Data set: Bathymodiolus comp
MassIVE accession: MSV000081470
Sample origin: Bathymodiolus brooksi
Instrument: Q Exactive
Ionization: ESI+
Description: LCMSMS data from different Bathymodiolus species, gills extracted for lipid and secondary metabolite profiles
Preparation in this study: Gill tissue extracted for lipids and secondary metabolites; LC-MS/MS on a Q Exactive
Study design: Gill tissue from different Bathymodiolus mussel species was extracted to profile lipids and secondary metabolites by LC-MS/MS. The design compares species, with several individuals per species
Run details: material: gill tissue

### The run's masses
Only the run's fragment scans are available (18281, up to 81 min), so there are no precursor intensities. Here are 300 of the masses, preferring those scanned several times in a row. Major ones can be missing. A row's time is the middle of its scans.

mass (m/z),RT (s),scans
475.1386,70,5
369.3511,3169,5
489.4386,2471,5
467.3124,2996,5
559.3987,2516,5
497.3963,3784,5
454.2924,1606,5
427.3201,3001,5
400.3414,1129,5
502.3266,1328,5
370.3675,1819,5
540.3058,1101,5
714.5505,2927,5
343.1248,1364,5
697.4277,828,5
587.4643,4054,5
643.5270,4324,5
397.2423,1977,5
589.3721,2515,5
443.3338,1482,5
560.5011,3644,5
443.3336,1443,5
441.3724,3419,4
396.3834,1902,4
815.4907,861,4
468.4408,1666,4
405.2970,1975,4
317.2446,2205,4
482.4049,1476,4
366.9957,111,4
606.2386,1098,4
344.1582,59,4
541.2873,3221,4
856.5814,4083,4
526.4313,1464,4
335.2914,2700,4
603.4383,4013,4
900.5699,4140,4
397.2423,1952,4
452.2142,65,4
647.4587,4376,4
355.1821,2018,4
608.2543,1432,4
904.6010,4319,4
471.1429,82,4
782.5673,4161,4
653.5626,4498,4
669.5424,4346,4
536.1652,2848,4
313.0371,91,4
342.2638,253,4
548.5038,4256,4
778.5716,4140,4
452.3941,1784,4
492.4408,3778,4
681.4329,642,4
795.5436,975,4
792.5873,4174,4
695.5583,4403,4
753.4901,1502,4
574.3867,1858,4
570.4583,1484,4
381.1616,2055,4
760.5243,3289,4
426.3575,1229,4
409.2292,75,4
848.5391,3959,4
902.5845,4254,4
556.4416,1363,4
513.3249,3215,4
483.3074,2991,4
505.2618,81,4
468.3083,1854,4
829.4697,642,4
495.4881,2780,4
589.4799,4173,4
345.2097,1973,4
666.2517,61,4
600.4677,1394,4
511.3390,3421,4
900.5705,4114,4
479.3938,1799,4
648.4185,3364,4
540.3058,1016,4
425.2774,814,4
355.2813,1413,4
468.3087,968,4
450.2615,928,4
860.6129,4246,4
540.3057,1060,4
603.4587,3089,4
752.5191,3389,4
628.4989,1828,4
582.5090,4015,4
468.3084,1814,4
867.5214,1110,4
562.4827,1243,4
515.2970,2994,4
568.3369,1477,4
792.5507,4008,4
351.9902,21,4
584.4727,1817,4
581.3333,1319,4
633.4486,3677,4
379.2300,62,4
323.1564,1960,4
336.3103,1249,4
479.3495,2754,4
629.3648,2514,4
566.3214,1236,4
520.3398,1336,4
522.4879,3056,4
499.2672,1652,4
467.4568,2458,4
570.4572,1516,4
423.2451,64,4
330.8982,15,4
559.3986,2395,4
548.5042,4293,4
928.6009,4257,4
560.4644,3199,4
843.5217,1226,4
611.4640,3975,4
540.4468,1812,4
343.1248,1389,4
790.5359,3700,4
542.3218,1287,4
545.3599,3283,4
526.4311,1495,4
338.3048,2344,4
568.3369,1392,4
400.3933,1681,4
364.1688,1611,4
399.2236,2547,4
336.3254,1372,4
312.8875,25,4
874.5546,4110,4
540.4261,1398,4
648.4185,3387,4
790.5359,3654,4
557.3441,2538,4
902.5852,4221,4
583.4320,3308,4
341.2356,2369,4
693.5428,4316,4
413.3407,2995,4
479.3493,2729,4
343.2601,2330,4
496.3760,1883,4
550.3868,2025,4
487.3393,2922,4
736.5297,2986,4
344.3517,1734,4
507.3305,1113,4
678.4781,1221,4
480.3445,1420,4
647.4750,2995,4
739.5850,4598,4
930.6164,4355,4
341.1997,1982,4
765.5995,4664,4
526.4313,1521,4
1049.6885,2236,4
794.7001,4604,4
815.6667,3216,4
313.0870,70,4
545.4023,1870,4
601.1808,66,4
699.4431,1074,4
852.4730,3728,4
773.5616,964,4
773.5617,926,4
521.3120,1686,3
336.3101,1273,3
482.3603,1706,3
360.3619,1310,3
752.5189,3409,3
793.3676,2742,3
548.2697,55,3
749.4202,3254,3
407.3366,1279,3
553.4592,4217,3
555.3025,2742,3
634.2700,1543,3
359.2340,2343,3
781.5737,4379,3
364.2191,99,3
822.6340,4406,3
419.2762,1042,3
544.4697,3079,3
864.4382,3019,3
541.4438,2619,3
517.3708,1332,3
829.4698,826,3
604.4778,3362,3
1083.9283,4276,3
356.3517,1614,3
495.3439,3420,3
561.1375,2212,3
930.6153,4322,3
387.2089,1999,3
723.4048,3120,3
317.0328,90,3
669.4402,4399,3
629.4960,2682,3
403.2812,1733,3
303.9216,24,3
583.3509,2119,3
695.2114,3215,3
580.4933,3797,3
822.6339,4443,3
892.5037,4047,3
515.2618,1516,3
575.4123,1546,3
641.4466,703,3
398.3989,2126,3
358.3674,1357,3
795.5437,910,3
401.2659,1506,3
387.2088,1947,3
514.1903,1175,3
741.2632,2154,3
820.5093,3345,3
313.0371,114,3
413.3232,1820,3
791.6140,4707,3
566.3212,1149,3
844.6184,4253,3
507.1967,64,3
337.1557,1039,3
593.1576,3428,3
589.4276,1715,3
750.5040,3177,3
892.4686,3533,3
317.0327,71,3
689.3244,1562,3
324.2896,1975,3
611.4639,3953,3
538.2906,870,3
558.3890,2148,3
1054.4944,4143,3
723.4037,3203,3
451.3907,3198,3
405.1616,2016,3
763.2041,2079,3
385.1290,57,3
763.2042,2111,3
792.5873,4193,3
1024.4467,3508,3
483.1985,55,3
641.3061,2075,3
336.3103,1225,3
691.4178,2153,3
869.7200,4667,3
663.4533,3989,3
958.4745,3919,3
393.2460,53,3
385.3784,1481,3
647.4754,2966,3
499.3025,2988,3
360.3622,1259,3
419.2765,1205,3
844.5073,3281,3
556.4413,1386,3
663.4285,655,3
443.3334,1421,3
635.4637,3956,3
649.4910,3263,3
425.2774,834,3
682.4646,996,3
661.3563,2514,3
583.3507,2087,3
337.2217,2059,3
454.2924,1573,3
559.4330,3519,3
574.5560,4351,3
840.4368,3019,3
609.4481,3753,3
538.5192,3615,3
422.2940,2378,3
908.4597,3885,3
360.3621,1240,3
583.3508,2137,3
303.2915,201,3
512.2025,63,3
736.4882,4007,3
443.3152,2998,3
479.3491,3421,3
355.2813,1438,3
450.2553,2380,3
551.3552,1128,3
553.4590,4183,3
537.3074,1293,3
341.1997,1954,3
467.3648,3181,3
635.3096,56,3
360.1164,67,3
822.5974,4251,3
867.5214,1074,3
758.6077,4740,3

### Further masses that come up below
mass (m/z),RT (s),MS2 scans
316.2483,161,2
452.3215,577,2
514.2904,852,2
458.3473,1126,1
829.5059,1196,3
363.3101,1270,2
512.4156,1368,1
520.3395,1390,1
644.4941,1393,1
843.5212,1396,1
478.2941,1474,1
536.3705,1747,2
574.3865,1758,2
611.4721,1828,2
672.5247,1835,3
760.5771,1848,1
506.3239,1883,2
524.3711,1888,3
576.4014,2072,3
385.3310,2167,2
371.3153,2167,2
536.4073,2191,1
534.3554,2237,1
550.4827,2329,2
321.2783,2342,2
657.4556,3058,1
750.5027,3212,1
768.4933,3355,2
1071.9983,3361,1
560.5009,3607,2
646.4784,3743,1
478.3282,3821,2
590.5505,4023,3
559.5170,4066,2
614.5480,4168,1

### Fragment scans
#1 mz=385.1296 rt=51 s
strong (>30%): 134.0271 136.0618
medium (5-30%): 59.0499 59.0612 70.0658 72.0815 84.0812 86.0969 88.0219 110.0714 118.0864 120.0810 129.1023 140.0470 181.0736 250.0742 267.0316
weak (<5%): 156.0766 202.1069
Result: Tentative: S-adenosylhomocysteine (C14H20N6O5S, [M+H]+), Nc1ncnc2c1ncn2C1OC(CSCCC(N)C(=O)O)C(O)C1O, or a close isomer.
Peak formulas, by exact mass:
  88.0219 = C3H6NS+
  134.0271 = C4H8NO2S+
  250.0742 = C9H16NO5S+

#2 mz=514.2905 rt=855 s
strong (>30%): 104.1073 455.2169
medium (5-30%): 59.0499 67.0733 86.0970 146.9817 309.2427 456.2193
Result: [M+Na]+ of LPC 16:2, C24H46NO7P. Estimated probability 0.97.
Peak formulas, by exact mass:
  59.0499 = C3H7O+
  86.0970 = C5H12N+
  104.1073 = C5H14NO+
  146.9817 = C2H5NaO4P+
  309.2427 = C19H33O3+
  455.2169 = C21H37NaO7P+

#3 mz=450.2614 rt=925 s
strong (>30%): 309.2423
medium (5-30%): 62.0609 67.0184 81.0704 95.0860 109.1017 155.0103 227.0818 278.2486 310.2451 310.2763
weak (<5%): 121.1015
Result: [M+H]+ of LPE 16:2, C21H40NO7P (rule-based lipid annotation).
Peak formulas, by exact mass:
  62.0609 = C2H8NO+
  67.0184 = C4H3O+
  81.0704 = C6H9+
  95.0860 = C7H11+
  109.1017 = C8H13+
  121.1015 = C9H13+
  155.0103 = C3H8O5P+
  278.2486 = C18H32NO+
  309.2423 = C19H33O3+

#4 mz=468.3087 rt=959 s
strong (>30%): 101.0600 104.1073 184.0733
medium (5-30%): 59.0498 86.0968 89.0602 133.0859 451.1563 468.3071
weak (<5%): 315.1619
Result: [M+H]+ of LPC 14:0, C22H46NO7P (rule-based lipid annotation).
Peak formulas, by exact mass:
  59.0498 = C3H7O+
  86.0968 = C5H12N+
  89.0602 = C4H9O2+
  101.0600 = C5H9O2+
  104.1073 = C5H14NO+
  133.0859 = C6H13O3+
  184.0733 = C5H15NO4P+
  468.3071 = C22H47NO7P+ precursor

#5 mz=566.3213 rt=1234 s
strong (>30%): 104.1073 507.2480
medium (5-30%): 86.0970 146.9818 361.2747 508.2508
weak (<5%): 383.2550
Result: Probably LPC 20:4, C28H50NO7P, as [M+Na]+. Estimated probability 0.89.
Peak formulas, by exact mass:
  86.0970 = C5H12N+
  104.1073 = C5H14NO+
  146.9818 = C2H5NaO4P+
  361.2747 = C23H37O3+
  507.2480 = C25H41NaO7P+

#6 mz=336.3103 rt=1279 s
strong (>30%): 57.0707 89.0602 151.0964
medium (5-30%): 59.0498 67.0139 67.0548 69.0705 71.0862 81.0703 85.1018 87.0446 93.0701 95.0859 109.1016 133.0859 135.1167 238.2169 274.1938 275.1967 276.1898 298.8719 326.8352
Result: Tentatively Triethylene Glycol Monododecyl Ether, CCCCCCCCCCCCOCCOCCOCCO or a related isomer (C18H38O4, [M+NH4]+). Estimated probability 0.66. Likely class: Organooxygen compounds.
Peak formulas, by exact mass:
  57.0707 = C4H9+
  59.0498 = C3H7O+
  67.0548 = C5H7+
  69.0705 = C5H9+
  71.0862 = C5H11+
  81.0703 = C6H9+
  85.1018 = C6H13+
  87.0446 = C4H7O2+
  93.0701 = C7H9+
  95.0859 = C7H11+
  109.1016 = C8H13+
  135.1167 = C10H15+
  151.0964 = C6H15O4+
  238.2169 = C15H28NO+
Chance of each structure for C18H38O4 [M+NH4]+:
  Triethylene Glycol Monododecyl Ether, CCCCCCCCCCCCOCCOCCOCCO: 0.43
  other: 0.57

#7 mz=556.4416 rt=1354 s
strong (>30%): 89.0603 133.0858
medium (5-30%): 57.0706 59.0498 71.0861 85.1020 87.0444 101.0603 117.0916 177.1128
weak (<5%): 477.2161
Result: Likely Octaethylene glycol monododecyl ether, CCCCCCCCCCCCOCCOCCOCCOCCOCCOCCOCCOCCO or a close isomer (C28H58O9, [M+NH4]+). Estimated probability 0.73. Likely class: Organooxygen compounds.
Peak formulas, by exact mass:
  57.0706 = C4H9+
  59.0498 = C3H7O+
  71.0861 = C5H11+
  85.1020 = C6H13+
  87.0444 = C4H7O2+
  89.0603 = C4H9O2+
  101.0603 = C5H9O2+
  117.0916 = C6H13O2+
  133.0858 = C6H13O3+
  177.1128 = C8H17O4+

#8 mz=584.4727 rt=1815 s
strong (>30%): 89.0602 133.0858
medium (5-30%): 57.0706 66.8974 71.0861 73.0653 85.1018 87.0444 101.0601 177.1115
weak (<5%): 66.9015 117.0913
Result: Tentatively CCCCCCCCCCCCCCOCCOCCOCCOCCOCCOCCOCCOCCO or a related isomer (C30H62O9, [M+NH4]+). Estimated probability 0.60. Likely class: Organooxygen compounds.
Peak formulas, by exact mass:
  57.0706 = C4H9+
  71.0861 = C5H11+
  73.0653 = C4H9O+
  85.1018 = C6H13+
  87.0444 = C4H7O2+
  89.0602 = C4H9O2+
  101.0601 = C5H9O2+
  117.0913 = C6H13O2+
  133.0858 = C6H13O3+

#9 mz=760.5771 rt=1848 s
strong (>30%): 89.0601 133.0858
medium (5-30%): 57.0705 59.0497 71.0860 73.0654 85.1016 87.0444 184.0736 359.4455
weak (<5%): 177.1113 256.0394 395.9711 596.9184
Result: Tentatively CCCCCCCCCCCCCCOCCOCCOCCOCCOCCOCCOCCOCCOCCOCCOCCOCCO or a related isomer (C38H78O13, [M+NH4]+). Estimated probability 0.50. Likely class: Organooxygen compounds.
Peak formulas, by exact mass:
  57.0705 = C4H9+
  59.0497 = C3H7O+
  71.0860 = C5H11+
  73.0654 = C4H9O+
  85.1016 = C6H13+
  87.0444 = C4H7O2+
  89.0601 = C4H9O2+
  133.0858 = C6H13O3+

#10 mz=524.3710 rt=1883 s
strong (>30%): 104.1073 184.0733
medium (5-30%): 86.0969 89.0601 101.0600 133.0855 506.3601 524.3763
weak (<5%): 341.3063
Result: lysophosphatidylcholine; LPC 18:0; C26H54NO7P; [M+H]+.
Peak formulas, by exact mass:
  86.0969 = C5H12N+
  101.0600 = C5H9O2+
  104.1073 = C5H14NO+
  184.0733 = C5H15NO4P+
  341.3063 = C21H41O3+
  524.3763 = C26H55NO7P+ precursor

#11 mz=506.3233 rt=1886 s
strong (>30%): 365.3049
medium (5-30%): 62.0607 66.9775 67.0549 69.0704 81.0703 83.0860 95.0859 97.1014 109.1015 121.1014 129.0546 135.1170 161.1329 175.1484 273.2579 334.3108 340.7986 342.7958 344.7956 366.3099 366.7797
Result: lysophosphatidylethanolamine; LPE 20:2; C25H48NO7P; [M+H]+. The chain is known only by its carbons and double bonds.
Peak formulas, by exact mass:
  62.0607 = C2H8NO+
  67.0549 = C5H7+
  69.0704 = C5H9+
  81.0703 = C6H9+
  83.0860 = C6H11+
  95.0859 = C7H11+
  97.1014 = C7H13+
  109.1015 = C8H13+
  121.1014 = C9H13+
  129.0546 = C6H9O3+
  135.1170 = C10H15+
  161.1329 = C12H17+
  175.1484 = C13H19+
  273.2579 = C20H33+
  334.3108 = C22H40NO+
  365.3049 = C23H41O3+

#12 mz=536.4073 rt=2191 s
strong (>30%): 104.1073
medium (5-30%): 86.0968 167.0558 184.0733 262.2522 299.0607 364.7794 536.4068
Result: [M+H]+ of LPC O-20:1, C28H58NO6P. Estimated probability 0.91.
Peak formulas, by exact mass:
  86.0968 = C5H12N+
  104.1073 = C5H14NO+
  184.0733 = C5H15NO4P+
  536.4068 = C28H59NO6P+ precursor

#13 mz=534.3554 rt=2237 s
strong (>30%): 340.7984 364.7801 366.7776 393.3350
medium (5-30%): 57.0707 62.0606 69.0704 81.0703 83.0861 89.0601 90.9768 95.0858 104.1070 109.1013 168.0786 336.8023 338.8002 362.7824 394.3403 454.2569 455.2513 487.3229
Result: lysophosphatidylethanolamine; LPE 22:2; C27H52NO7P; [M+H]+.
Peak formulas, by exact mass:
  57.0707 = C4H9+
  62.0606 = C2H8NO+
  69.0704 = C5H9+
  81.0703 = C6H9+
  83.0861 = C6H11+
  95.0858 = C7H11+
  109.1013 = C8H13+
  168.0786 = C5H15NO3P+

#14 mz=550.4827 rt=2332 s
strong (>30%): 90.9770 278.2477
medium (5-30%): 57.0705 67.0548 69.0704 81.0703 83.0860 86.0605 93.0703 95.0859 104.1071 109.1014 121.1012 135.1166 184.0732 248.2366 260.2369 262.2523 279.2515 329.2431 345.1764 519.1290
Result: A weak lead: Cer 34:3;O3, C34H63NO4, [M+H]+. Estimated probability 0.61.
Peak formulas, by exact mass:
  57.0705 = C4H9+
  67.0548 = C5H7+
  69.0704 = C5H9+
  81.0703 = C6H9+
  83.0860 = C6H11+
  86.0605 = C4H8NO+
  93.0703 = C7H9+
  95.0859 = C7H11+
  104.1071 = C5H14NO+
  109.1014 = C8H13+
  121.1012 = C9H13+
  135.1166 = C10H15+
  278.2477 = C18H32NO+

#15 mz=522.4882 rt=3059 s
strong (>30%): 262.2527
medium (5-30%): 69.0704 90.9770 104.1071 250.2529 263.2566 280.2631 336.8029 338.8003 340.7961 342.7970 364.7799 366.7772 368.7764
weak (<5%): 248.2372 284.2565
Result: A weak lead: Cer 33:2;O2, C33H63NO3, [M+H]+. Estimated probability 0.70.
Peak formulas, by exact mass:
  69.0704 = C5H9+
  104.1071 = C5H14NO+
  248.2372 = C17H30N+
  250.2529 = C17H32N+
  262.2527 = C18H32N+

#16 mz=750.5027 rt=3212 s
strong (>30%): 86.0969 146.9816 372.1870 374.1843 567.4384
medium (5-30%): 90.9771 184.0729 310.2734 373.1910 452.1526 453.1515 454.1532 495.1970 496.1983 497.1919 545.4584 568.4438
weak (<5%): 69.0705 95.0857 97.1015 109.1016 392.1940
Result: [M+Na]+ of PC 32:3, C40H74NO8P. Estimated probability 0.93.
Peak formulas, by exact mass:
  69.0705 = C5H9+
  86.0969 = C5H12N+
  95.0857 = C7H11+
  97.1015 = C7H13+
  109.1016 = C8H13+
  146.9816 = C2H5NaO4P+
  310.2734 = C17H37NNaO2+
  373.1910 = C20H31NaO3P+
  545.4584 = C35H61O4+

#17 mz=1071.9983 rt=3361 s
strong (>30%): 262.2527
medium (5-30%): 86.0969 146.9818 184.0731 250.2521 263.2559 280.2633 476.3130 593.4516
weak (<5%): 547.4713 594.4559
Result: A weak lead: Cer 34:2;O2, C34H65NO3, [2M+H]+. This ion alone may not settle the call. Estimated probability 0.53.
Peak formulas, by exact mass:
  86.0969 = C5H12N+
  262.2527 = C18H32N+
  280.2633 = C18H34NO+
  476.3130 = C28H44O6+•

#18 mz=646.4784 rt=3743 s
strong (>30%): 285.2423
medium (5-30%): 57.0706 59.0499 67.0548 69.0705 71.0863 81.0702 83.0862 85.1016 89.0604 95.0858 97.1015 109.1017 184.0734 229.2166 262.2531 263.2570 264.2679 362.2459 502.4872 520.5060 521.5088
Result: A weak lead: PE O-30:2, C35H68NO7P, [M+H]+. Estimated probability 0.71.
Peak formulas, by exact mass:
  57.0706 = C4H9+
  59.0499 = C3H7O+
  67.0548 = C5H7+
  69.0705 = C5H9+
  71.0863 = C5H11+
  81.0702 = C6H9+
  83.0862 = C6H11+
  85.1016 = C6H13+
  95.0858 = C7H11+
  97.1015 = C7H13+
  109.1017 = C8H13+
  184.0734 = C5H15NO4P+
  229.2166 = C14H29O2+
  262.2531 = C18H32N+
  285.2423 = C17H33O3+
  362.2459 = C18H37NO4P+

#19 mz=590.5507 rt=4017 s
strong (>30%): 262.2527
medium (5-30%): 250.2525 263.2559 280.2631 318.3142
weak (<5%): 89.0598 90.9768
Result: A weak lead: Cer 38:3;O2, C38H71NO3, [M+H]+. Estimated probability 0.58.
Peak formulas, by exact mass:
  262.2527 = C18H32N+

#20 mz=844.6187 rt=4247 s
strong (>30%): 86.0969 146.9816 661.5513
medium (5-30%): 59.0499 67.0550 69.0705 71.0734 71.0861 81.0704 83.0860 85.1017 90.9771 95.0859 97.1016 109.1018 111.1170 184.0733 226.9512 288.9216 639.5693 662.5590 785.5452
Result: Probably PC O-40:5, C48H88NO7P, as [M+Na]+. This ion alone may not settle the call. Estimated probability 0.83.
Peak formulas, by exact mass:
  59.0499 = C3H7O+
  67.0550 = C5H7+
  69.0705 = C5H9+
  71.0861 = C5H11+
  81.0704 = C6H9+
  83.0860 = C6H11+
  85.1017 = C6H13+
  86.0969 = C5H12N+
  95.0859 = C7H11+
  97.1016 = C7H13+
  109.1018 = C8H13+
  111.1170 = C8H15+
  146.9816 = C2H5NaO4P+
  639.5693 = C41H76NaO3+
  785.5452 = C45H79NaO7P+

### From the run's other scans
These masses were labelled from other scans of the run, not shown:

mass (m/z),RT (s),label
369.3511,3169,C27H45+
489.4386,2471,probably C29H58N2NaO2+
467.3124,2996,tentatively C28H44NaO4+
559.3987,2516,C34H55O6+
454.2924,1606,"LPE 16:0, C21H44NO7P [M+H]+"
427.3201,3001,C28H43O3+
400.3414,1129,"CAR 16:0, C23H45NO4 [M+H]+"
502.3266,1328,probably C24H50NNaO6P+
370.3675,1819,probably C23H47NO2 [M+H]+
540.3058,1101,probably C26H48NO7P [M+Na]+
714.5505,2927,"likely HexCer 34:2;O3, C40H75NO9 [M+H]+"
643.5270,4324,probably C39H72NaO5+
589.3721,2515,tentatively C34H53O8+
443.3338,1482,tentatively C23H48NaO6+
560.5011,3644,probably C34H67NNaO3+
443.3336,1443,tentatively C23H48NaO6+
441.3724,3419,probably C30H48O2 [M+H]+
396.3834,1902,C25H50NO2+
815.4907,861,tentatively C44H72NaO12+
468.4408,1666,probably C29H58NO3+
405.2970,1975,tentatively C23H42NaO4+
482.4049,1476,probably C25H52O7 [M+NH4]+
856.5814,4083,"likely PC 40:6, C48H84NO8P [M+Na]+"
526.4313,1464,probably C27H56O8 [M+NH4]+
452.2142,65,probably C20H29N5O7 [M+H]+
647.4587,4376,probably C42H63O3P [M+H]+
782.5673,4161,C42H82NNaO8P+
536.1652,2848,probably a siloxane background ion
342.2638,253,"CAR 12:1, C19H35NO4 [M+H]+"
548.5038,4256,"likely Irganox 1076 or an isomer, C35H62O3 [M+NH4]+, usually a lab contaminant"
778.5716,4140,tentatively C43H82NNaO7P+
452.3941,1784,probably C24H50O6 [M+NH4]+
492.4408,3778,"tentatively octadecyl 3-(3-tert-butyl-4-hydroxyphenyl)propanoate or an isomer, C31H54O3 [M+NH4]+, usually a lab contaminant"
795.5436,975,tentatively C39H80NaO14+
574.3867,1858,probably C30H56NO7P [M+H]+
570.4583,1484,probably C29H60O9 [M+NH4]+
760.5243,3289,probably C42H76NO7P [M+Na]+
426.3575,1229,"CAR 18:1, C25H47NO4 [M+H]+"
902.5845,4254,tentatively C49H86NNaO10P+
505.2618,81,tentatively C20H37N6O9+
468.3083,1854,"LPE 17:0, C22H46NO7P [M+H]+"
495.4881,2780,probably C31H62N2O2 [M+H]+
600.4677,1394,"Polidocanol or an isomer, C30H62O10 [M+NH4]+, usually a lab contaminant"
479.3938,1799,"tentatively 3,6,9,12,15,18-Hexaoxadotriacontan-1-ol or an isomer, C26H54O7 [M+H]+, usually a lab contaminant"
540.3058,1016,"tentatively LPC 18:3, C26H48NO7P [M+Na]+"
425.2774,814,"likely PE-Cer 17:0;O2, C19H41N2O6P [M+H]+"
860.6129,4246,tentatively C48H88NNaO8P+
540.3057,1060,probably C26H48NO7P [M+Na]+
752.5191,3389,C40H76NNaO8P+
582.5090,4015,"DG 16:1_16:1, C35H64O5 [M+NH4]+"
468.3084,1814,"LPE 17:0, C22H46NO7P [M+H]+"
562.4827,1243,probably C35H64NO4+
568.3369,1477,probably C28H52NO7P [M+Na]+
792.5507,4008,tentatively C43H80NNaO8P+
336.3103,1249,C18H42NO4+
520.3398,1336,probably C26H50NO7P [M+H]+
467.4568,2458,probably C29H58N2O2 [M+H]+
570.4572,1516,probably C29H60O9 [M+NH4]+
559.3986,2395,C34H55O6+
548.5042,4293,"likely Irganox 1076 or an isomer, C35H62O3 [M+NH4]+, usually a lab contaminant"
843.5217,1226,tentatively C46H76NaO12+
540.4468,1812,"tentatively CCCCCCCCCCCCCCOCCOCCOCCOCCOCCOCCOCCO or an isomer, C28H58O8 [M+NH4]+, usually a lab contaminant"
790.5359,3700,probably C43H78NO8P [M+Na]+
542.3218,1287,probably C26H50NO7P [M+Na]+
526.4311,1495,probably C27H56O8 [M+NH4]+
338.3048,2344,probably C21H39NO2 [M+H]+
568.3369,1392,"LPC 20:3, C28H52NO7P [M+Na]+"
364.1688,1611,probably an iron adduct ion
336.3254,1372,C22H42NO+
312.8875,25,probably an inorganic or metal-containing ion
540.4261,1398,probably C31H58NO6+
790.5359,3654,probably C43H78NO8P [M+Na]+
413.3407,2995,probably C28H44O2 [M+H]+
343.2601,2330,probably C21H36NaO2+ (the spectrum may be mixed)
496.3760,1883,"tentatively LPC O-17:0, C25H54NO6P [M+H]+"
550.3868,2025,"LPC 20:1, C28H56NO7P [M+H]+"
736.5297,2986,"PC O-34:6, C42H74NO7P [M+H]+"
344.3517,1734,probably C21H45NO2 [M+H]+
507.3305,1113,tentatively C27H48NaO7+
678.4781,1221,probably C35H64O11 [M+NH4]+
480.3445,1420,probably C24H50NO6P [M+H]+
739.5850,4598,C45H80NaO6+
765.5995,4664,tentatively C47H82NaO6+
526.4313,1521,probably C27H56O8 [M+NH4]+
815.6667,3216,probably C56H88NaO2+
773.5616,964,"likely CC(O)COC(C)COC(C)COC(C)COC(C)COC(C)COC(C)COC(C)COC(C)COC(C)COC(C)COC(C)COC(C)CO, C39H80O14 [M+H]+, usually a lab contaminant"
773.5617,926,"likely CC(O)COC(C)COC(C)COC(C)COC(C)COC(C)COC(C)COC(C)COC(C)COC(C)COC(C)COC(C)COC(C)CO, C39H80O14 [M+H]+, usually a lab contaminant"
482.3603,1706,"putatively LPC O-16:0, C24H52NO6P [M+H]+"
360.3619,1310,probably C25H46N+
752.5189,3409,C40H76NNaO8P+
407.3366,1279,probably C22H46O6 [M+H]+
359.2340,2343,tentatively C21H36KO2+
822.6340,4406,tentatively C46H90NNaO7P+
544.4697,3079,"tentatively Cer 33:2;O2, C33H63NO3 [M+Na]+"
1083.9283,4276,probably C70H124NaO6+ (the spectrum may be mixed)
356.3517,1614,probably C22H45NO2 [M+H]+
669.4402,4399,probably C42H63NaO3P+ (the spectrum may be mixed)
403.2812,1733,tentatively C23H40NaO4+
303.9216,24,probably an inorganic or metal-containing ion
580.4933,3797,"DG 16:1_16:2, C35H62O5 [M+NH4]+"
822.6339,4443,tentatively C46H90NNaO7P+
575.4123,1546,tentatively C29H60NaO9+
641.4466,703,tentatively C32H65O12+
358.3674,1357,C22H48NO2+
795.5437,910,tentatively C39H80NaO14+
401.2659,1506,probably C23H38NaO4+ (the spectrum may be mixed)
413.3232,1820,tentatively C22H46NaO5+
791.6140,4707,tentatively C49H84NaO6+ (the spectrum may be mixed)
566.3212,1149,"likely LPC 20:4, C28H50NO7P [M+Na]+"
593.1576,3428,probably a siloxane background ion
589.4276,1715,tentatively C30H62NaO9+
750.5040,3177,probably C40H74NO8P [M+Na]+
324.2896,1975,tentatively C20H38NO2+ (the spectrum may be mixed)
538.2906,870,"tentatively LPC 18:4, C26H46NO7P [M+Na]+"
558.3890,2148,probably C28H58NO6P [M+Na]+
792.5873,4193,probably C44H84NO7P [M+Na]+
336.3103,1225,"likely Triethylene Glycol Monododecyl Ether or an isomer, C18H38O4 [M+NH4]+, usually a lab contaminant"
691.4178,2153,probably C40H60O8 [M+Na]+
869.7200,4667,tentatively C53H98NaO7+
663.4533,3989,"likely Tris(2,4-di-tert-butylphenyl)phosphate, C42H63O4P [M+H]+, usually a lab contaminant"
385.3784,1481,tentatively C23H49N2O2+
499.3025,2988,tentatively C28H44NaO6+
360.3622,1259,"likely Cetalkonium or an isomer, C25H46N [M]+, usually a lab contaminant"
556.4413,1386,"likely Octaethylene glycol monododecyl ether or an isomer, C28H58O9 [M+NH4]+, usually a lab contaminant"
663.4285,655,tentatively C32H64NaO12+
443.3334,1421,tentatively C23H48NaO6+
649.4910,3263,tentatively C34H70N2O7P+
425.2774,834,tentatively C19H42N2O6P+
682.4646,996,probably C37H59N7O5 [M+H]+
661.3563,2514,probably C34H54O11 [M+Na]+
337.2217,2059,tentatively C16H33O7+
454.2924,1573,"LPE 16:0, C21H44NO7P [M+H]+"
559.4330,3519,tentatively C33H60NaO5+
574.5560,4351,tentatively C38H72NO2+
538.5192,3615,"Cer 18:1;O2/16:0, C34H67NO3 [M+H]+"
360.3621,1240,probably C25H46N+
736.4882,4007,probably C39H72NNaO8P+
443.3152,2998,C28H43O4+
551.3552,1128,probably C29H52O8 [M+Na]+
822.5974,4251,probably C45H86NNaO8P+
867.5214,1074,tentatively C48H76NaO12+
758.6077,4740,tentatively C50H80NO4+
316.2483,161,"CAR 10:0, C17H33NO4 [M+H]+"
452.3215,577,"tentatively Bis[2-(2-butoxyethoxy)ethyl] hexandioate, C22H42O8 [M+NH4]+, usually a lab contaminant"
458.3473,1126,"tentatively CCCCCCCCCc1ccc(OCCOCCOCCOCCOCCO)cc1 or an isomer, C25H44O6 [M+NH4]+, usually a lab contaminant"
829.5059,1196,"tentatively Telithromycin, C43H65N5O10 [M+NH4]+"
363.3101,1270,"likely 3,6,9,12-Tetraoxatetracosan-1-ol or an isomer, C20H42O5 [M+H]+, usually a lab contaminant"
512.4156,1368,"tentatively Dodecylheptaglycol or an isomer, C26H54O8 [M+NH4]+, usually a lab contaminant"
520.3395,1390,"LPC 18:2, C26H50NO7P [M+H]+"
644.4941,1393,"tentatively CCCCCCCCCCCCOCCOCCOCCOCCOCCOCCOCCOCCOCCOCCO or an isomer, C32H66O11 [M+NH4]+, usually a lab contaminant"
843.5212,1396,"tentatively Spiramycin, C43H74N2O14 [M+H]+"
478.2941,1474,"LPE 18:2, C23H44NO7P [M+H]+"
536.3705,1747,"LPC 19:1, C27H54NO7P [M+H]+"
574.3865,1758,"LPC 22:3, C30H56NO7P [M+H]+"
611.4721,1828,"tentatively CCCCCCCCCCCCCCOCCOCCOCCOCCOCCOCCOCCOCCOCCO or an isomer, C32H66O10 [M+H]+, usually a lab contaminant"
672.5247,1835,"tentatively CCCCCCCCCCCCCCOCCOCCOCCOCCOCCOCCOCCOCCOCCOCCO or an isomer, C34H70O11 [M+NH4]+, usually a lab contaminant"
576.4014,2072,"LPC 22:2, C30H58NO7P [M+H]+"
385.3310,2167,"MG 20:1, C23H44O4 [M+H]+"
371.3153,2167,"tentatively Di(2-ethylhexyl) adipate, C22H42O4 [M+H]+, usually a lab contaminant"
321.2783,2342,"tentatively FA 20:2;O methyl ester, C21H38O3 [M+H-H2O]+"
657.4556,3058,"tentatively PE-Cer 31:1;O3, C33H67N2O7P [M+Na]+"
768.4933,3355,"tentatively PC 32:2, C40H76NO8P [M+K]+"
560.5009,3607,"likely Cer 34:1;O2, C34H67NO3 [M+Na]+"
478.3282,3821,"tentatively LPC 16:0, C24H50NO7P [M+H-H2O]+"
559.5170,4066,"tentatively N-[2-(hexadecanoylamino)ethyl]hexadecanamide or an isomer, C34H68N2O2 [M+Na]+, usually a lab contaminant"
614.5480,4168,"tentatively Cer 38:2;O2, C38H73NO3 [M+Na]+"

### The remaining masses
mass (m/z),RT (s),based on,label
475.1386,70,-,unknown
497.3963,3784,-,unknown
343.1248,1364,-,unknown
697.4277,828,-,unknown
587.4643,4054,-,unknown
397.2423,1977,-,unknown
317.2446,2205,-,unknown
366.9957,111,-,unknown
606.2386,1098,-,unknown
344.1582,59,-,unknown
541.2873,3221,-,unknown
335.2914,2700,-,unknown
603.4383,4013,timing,probably [M+K]+ of the molecule that gives 582.5090 (DG 16:1_16:1)
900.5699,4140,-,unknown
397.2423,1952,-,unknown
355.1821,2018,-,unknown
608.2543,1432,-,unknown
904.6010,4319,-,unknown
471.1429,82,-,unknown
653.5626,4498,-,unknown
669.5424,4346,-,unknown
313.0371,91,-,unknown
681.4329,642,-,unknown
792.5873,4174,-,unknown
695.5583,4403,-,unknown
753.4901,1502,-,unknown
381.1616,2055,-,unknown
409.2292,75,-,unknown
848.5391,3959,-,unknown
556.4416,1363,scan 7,"likely Octaethylene glycol monododecyl ether or an isomer, C28H58O9 [M+NH4]+, usually a lab contaminant"
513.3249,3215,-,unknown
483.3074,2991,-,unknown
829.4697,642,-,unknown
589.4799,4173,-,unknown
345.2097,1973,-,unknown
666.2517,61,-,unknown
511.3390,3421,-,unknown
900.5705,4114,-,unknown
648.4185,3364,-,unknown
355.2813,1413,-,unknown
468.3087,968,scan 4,"LPC 14:0, C22H46NO7P [M+H]+"
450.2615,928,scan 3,"LPE 16:2, C21H40NO7P [M+H]+"
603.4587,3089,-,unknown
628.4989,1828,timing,"probably [M+NH4]+ of the molecule that gives 611.4721 (tentatively CCCCCCCCCCCCCCOCCOCCOCCOCCOCCOCCOCCOCCOCCO or an isomer), usually a lab contaminant"
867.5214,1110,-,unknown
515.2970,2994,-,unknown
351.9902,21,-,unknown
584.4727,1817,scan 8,"tentatively CCCCCCCCCCCCCCOCCOCCOCCOCCOCCOCCOCCOCCO or an isomer, C30H62O9 [M+NH4]+, usually a lab contaminant"
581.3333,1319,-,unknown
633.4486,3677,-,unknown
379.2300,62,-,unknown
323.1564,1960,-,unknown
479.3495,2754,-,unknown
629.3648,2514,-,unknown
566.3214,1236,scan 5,"likely LPC 20:4, C28H50NO7P [M+Na]+"
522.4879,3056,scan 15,"tentatively Cer 33:2;O2, C33H63NO3 [M+H]+"
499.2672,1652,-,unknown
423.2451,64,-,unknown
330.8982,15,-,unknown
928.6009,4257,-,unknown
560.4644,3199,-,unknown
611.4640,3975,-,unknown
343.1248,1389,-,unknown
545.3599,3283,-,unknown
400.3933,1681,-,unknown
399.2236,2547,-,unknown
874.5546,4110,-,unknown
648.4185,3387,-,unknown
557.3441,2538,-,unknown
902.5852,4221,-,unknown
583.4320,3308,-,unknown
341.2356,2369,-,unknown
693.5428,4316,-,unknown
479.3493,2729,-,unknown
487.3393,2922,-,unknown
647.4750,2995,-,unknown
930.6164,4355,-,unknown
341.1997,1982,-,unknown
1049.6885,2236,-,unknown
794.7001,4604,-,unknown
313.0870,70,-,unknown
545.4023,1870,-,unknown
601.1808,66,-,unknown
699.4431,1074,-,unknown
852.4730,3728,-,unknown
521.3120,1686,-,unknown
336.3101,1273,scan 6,"tentatively Triethylene Glycol Monododecyl Ether or an isomer, C18H38O4 [M+NH4]+, usually a lab contaminant"
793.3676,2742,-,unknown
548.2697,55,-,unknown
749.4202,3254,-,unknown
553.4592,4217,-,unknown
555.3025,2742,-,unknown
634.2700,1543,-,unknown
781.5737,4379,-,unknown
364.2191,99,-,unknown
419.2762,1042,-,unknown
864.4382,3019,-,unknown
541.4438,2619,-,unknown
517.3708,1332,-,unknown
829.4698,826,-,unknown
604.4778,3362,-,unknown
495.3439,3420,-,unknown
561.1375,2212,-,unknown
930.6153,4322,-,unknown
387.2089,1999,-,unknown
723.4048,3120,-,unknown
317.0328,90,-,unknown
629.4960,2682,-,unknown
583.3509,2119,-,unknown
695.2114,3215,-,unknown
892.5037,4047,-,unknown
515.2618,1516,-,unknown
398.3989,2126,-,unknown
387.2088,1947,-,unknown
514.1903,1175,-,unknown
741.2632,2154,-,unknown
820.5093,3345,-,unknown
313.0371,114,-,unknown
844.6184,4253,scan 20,"likely PC O-40:5, C48H88NO7P [M+Na]+"
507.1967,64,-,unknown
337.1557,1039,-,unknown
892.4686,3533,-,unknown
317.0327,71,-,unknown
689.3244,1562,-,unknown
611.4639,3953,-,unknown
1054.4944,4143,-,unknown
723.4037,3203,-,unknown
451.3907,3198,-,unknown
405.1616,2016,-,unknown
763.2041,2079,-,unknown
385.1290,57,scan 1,"tentatively S-adenosylhomocysteine or an isomer, C14H20N6O5S [M+H]+"
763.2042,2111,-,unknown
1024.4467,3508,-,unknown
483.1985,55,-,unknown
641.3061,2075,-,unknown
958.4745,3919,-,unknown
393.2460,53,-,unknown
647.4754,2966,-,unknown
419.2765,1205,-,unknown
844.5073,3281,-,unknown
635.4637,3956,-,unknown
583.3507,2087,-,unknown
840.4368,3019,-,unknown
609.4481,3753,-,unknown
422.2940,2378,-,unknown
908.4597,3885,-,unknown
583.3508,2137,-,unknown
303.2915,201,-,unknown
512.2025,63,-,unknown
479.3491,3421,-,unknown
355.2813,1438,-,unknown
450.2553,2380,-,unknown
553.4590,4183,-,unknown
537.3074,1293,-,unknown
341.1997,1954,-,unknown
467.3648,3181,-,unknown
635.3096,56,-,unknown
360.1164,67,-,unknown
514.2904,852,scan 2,"LPC 16:2, C24H46NO7P [M+Na]+"
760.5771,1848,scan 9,"tentatively CCCCCCCCCCCCCCOCCOCCOCCOCCOCCOCCOCCOCCOCCOCCOCCOCCO or an isomer, C38H78O13 [M+NH4]+, usually a lab contaminant"
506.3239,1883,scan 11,"LPE 20:2, C25H48NO7P [M+H]+"
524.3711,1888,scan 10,"LPC 18:0, C26H54NO7P [M+H]+"
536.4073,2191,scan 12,"LPC O-20:1, C28H58NO6P [M+H]+"
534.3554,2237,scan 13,"LPE 22:2, C27H52NO7P [M+H]+"
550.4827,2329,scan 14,"tentatively Cer 34:3;O3, C34H63NO4 [M+H]+"
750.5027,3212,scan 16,"PC 32:3, C40H74NO8P [M+Na]+"
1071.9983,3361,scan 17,"tentatively Cer 34:2;O2, C34H65NO3 [2M+H]+"
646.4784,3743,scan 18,"tentatively PE O-30:2, C35H68NO7P [M+H]+"
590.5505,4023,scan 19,"tentatively Cer 38:3;O2, C38H71NO3 [M+H]+"

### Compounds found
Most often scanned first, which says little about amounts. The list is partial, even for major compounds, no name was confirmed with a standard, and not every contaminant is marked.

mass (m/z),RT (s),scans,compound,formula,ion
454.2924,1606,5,LPE 16:0,C21H44NO7P,[M+H]+
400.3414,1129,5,CAR 16:0,C23H45NO4,[M+H]+
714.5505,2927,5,likely HexCer 34:2;O3,C40H75NO9,[M+H]+
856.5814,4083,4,likely PC 40:6,C48H84NO8P,[M+Na]+
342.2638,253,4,CAR 12:1,C19H35NO4,[M+H]+
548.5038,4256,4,"likely Irganox 1076 or an isomer, usually a lab contaminant",C35H62O3,[M+NH4]+
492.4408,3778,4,"tentatively octadecyl 3-(3-tert-butyl-4-hydroxyphenyl)propanoate or an isomer, usually a lab contaminant",C31H54O3,[M+NH4]+
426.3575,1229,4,CAR 18:1,C25H47NO4,[M+H]+
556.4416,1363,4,"likely Octaethylene glycol monododecyl ether or an isomer, usually a lab contaminant",C28H58O9,[M+NH4]+
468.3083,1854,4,LPE 17:0,C22H46NO7P,[M+H]+
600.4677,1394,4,"Polidocanol or an isomer, usually a lab contaminant",C30H62O10,[M+NH4]+
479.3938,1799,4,"tentatively 3,6,9,12,15,18-Hexaoxadotriacontan-1-ol or an isomer, usually a lab contaminant",C26H54O7,[M+H]+
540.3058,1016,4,tentatively LPC 18:3,C26H48NO7P,[M+Na]+
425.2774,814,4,likely PE-Cer 17:0;O2,C19H41N2O6P,[M+H]+
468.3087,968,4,LPC 14:0,C22H46NO7P,[M+H]+
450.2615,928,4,LPE 16:2,C21H40NO7P,[M+H]+
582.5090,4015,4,DG 16:1_16:1,C35H64O5,[M+NH4]+
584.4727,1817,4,"tentatively CCCCCCCCCCCCCCOCCOCCOCCOCCOCCOCCOCCOCCO or an isomer, usually a lab contaminant",C30H62O9,[M+NH4]+
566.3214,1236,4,likely LPC 20:4,C28H50NO7P,[M+Na]+
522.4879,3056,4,tentatively Cer 33:2;O2,C33H63NO3,[M+H]+
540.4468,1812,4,"tentatively CCCCCCCCCCCCCCOCCOCCOCCOCCOCCOCCOCCO or an isomer, usually a lab contaminant",C28H58O8,[M+NH4]+
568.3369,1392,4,LPC 20:3,C28H52NO7P,[M+Na]+
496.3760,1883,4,tentatively LPC O-17:0,C25H54NO6P,[M+H]+
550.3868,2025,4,LPC 20:1,C28H56NO7P,[M+H]+
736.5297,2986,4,PC O-34:6,C42H74NO7P,[M+H]+
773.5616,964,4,"likely CC(O)COC(C)COC(C)COC(C)COC(C)COC(C)COC(C)COC(C)COC(C)COC(C)COC(C)COC(C)COC(C)CO, usually a lab contaminant",C39H80O14,[M+H]+
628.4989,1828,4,"tentatively CCCCCCCCCCCCCCOCCOCCOCCOCCOCCOCCOCCOCCOCCO or an isomer, usually a lab contaminant",C32H66O10,probably [M+NH4]+
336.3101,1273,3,"tentatively Triethylene Glycol Monododecyl Ether or an isomer, usually a lab contaminant",C18H38O4,[M+NH4]+
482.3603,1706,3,putatively LPC O-16:0,C24H52NO6P,[M+H]+
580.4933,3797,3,DG 16:1_16:2,C35H62O5,[M+NH4]+
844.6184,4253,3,likely PC O-40:5,C48H88NO7P,[M+Na]+
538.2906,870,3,tentatively LPC 18:4,C26H46NO7P,[M+Na]+
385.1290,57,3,tentatively S-adenosylhomocysteine or an isomer,C14H20N6O5S,[M+H]+
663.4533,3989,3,"likely Tris(2,4-di-tert-butylphenyl)phosphate, usually a lab contaminant",C42H63O4P,[M+H]+
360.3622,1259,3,"likely Cetalkonium or an isomer, usually a lab contaminant",C25H46N,[M]+
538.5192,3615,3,Cer 18:1;O2/16:0,C34H67NO3,[M+H]+
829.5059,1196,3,tentatively Telithromycin,C43H65N5O10,[M+NH4]+
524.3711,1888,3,LPC 18:0,C26H54NO7P,[M+H]+
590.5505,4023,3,tentatively Cer 38:3;O2,C38H71NO3,[M+H]+
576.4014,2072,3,LPC 22:2,C30H58NO7P,[M+H]+
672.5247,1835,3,"tentatively CCCCCCCCCCCCCCOCCOCCOCCOCCOCCOCCOCCOCCOCCOCCO or an isomer, usually a lab contaminant",C34H70O11,[M+NH4]+
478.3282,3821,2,tentatively LPC 16:0,C24H50NO7P,[M+H-H2O]+
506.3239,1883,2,LPE 20:2,C25H48NO7P,[M+H]+
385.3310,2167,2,MG 20:1,C23H44O4,[M+H]+
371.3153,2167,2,"tentatively Di(2-ethylhexyl) adipate, usually a lab contaminant",C22H42O4,[M+H]+
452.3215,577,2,"tentatively Bis[2-(2-butoxyethoxy)ethyl] hexandioate, usually a lab contaminant",C22H42O8,[M+NH4]+
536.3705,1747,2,LPC 19:1,C27H54NO7P,[M+H]+
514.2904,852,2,LPC 16:2,C24H46NO7P,[M+Na]+
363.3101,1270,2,"likely 3,6,9,12-Tetraoxatetracosan-1-ol or an isomer, usually a lab contaminant",C20H42O5,[M+H]+
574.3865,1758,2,LPC 22:3,C30H56NO7P,[M+H]+
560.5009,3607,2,likely Cer 34:1;O2,C34H67NO3,[M+Na]+
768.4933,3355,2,tentatively PC 32:2,C40H76NO8P,[M+K]+
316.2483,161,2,CAR 10:0,C17H33NO4,[M+H]+
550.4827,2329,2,tentatively Cer 34:3;O3,C34H63NO4,[M+H]+
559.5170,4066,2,"tentatively N-[2-(hexadecanoylamino)ethyl]hexadecanamide or an isomer, usually a lab contaminant",C34H68N2O2,[M+Na]+
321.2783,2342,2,tentatively FA 20:2;O methyl ester,C21H38O3,[M+H-H2O]+
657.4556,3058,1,tentatively PE-Cer 31:1;O3,C33H67N2O7P,[M+Na]+
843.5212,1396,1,tentatively Spiramycin,C43H74N2O14,[M+H]+
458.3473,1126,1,"tentatively CCCCCCCCCc1ccc(OCCOCCOCCOCCOCCO)cc1 or an isomer, usually a lab contaminant",C25H44O6,[M+NH4]+
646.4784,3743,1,tentatively PE O-30:2,C35H68NO7P,[M+H]+
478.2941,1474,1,LPE 18:2,C23H44NO7P,[M+H]+
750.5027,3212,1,PC 32:3,C40H74NO8P,[M+Na]+
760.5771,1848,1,"tentatively CCCCCCCCCCCCCCOCCOCCOCCOCCOCCOCCOCCOCCOCCOCCOCCOCCO or an isomer, usually a lab contaminant",C38H78O13,[M+NH4]+
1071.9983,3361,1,tentatively Cer 34:2;O2,C34H65NO3,[2M+H]+
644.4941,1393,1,"tentatively CCCCCCCCCCCCOCCOCCOCCOCCOCCOCCOCCOCCOCCOCCO or an isomer, usually a lab contaminant",C32H66O11,[M+NH4]+
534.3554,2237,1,LPE 22:2,C27H52NO7P,[M+H]+
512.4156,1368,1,"tentatively Dodecylheptaglycol or an isomer, usually a lab contaminant",C26H54O8,[M+NH4]+
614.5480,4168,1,tentatively Cer 38:2;O2,C38H73NO3,[M+Na]+
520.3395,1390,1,LPC 18:2,C26H50NO7P,[M+H]+
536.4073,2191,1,LPC O-20:1,C28H58NO6P,[M+H]+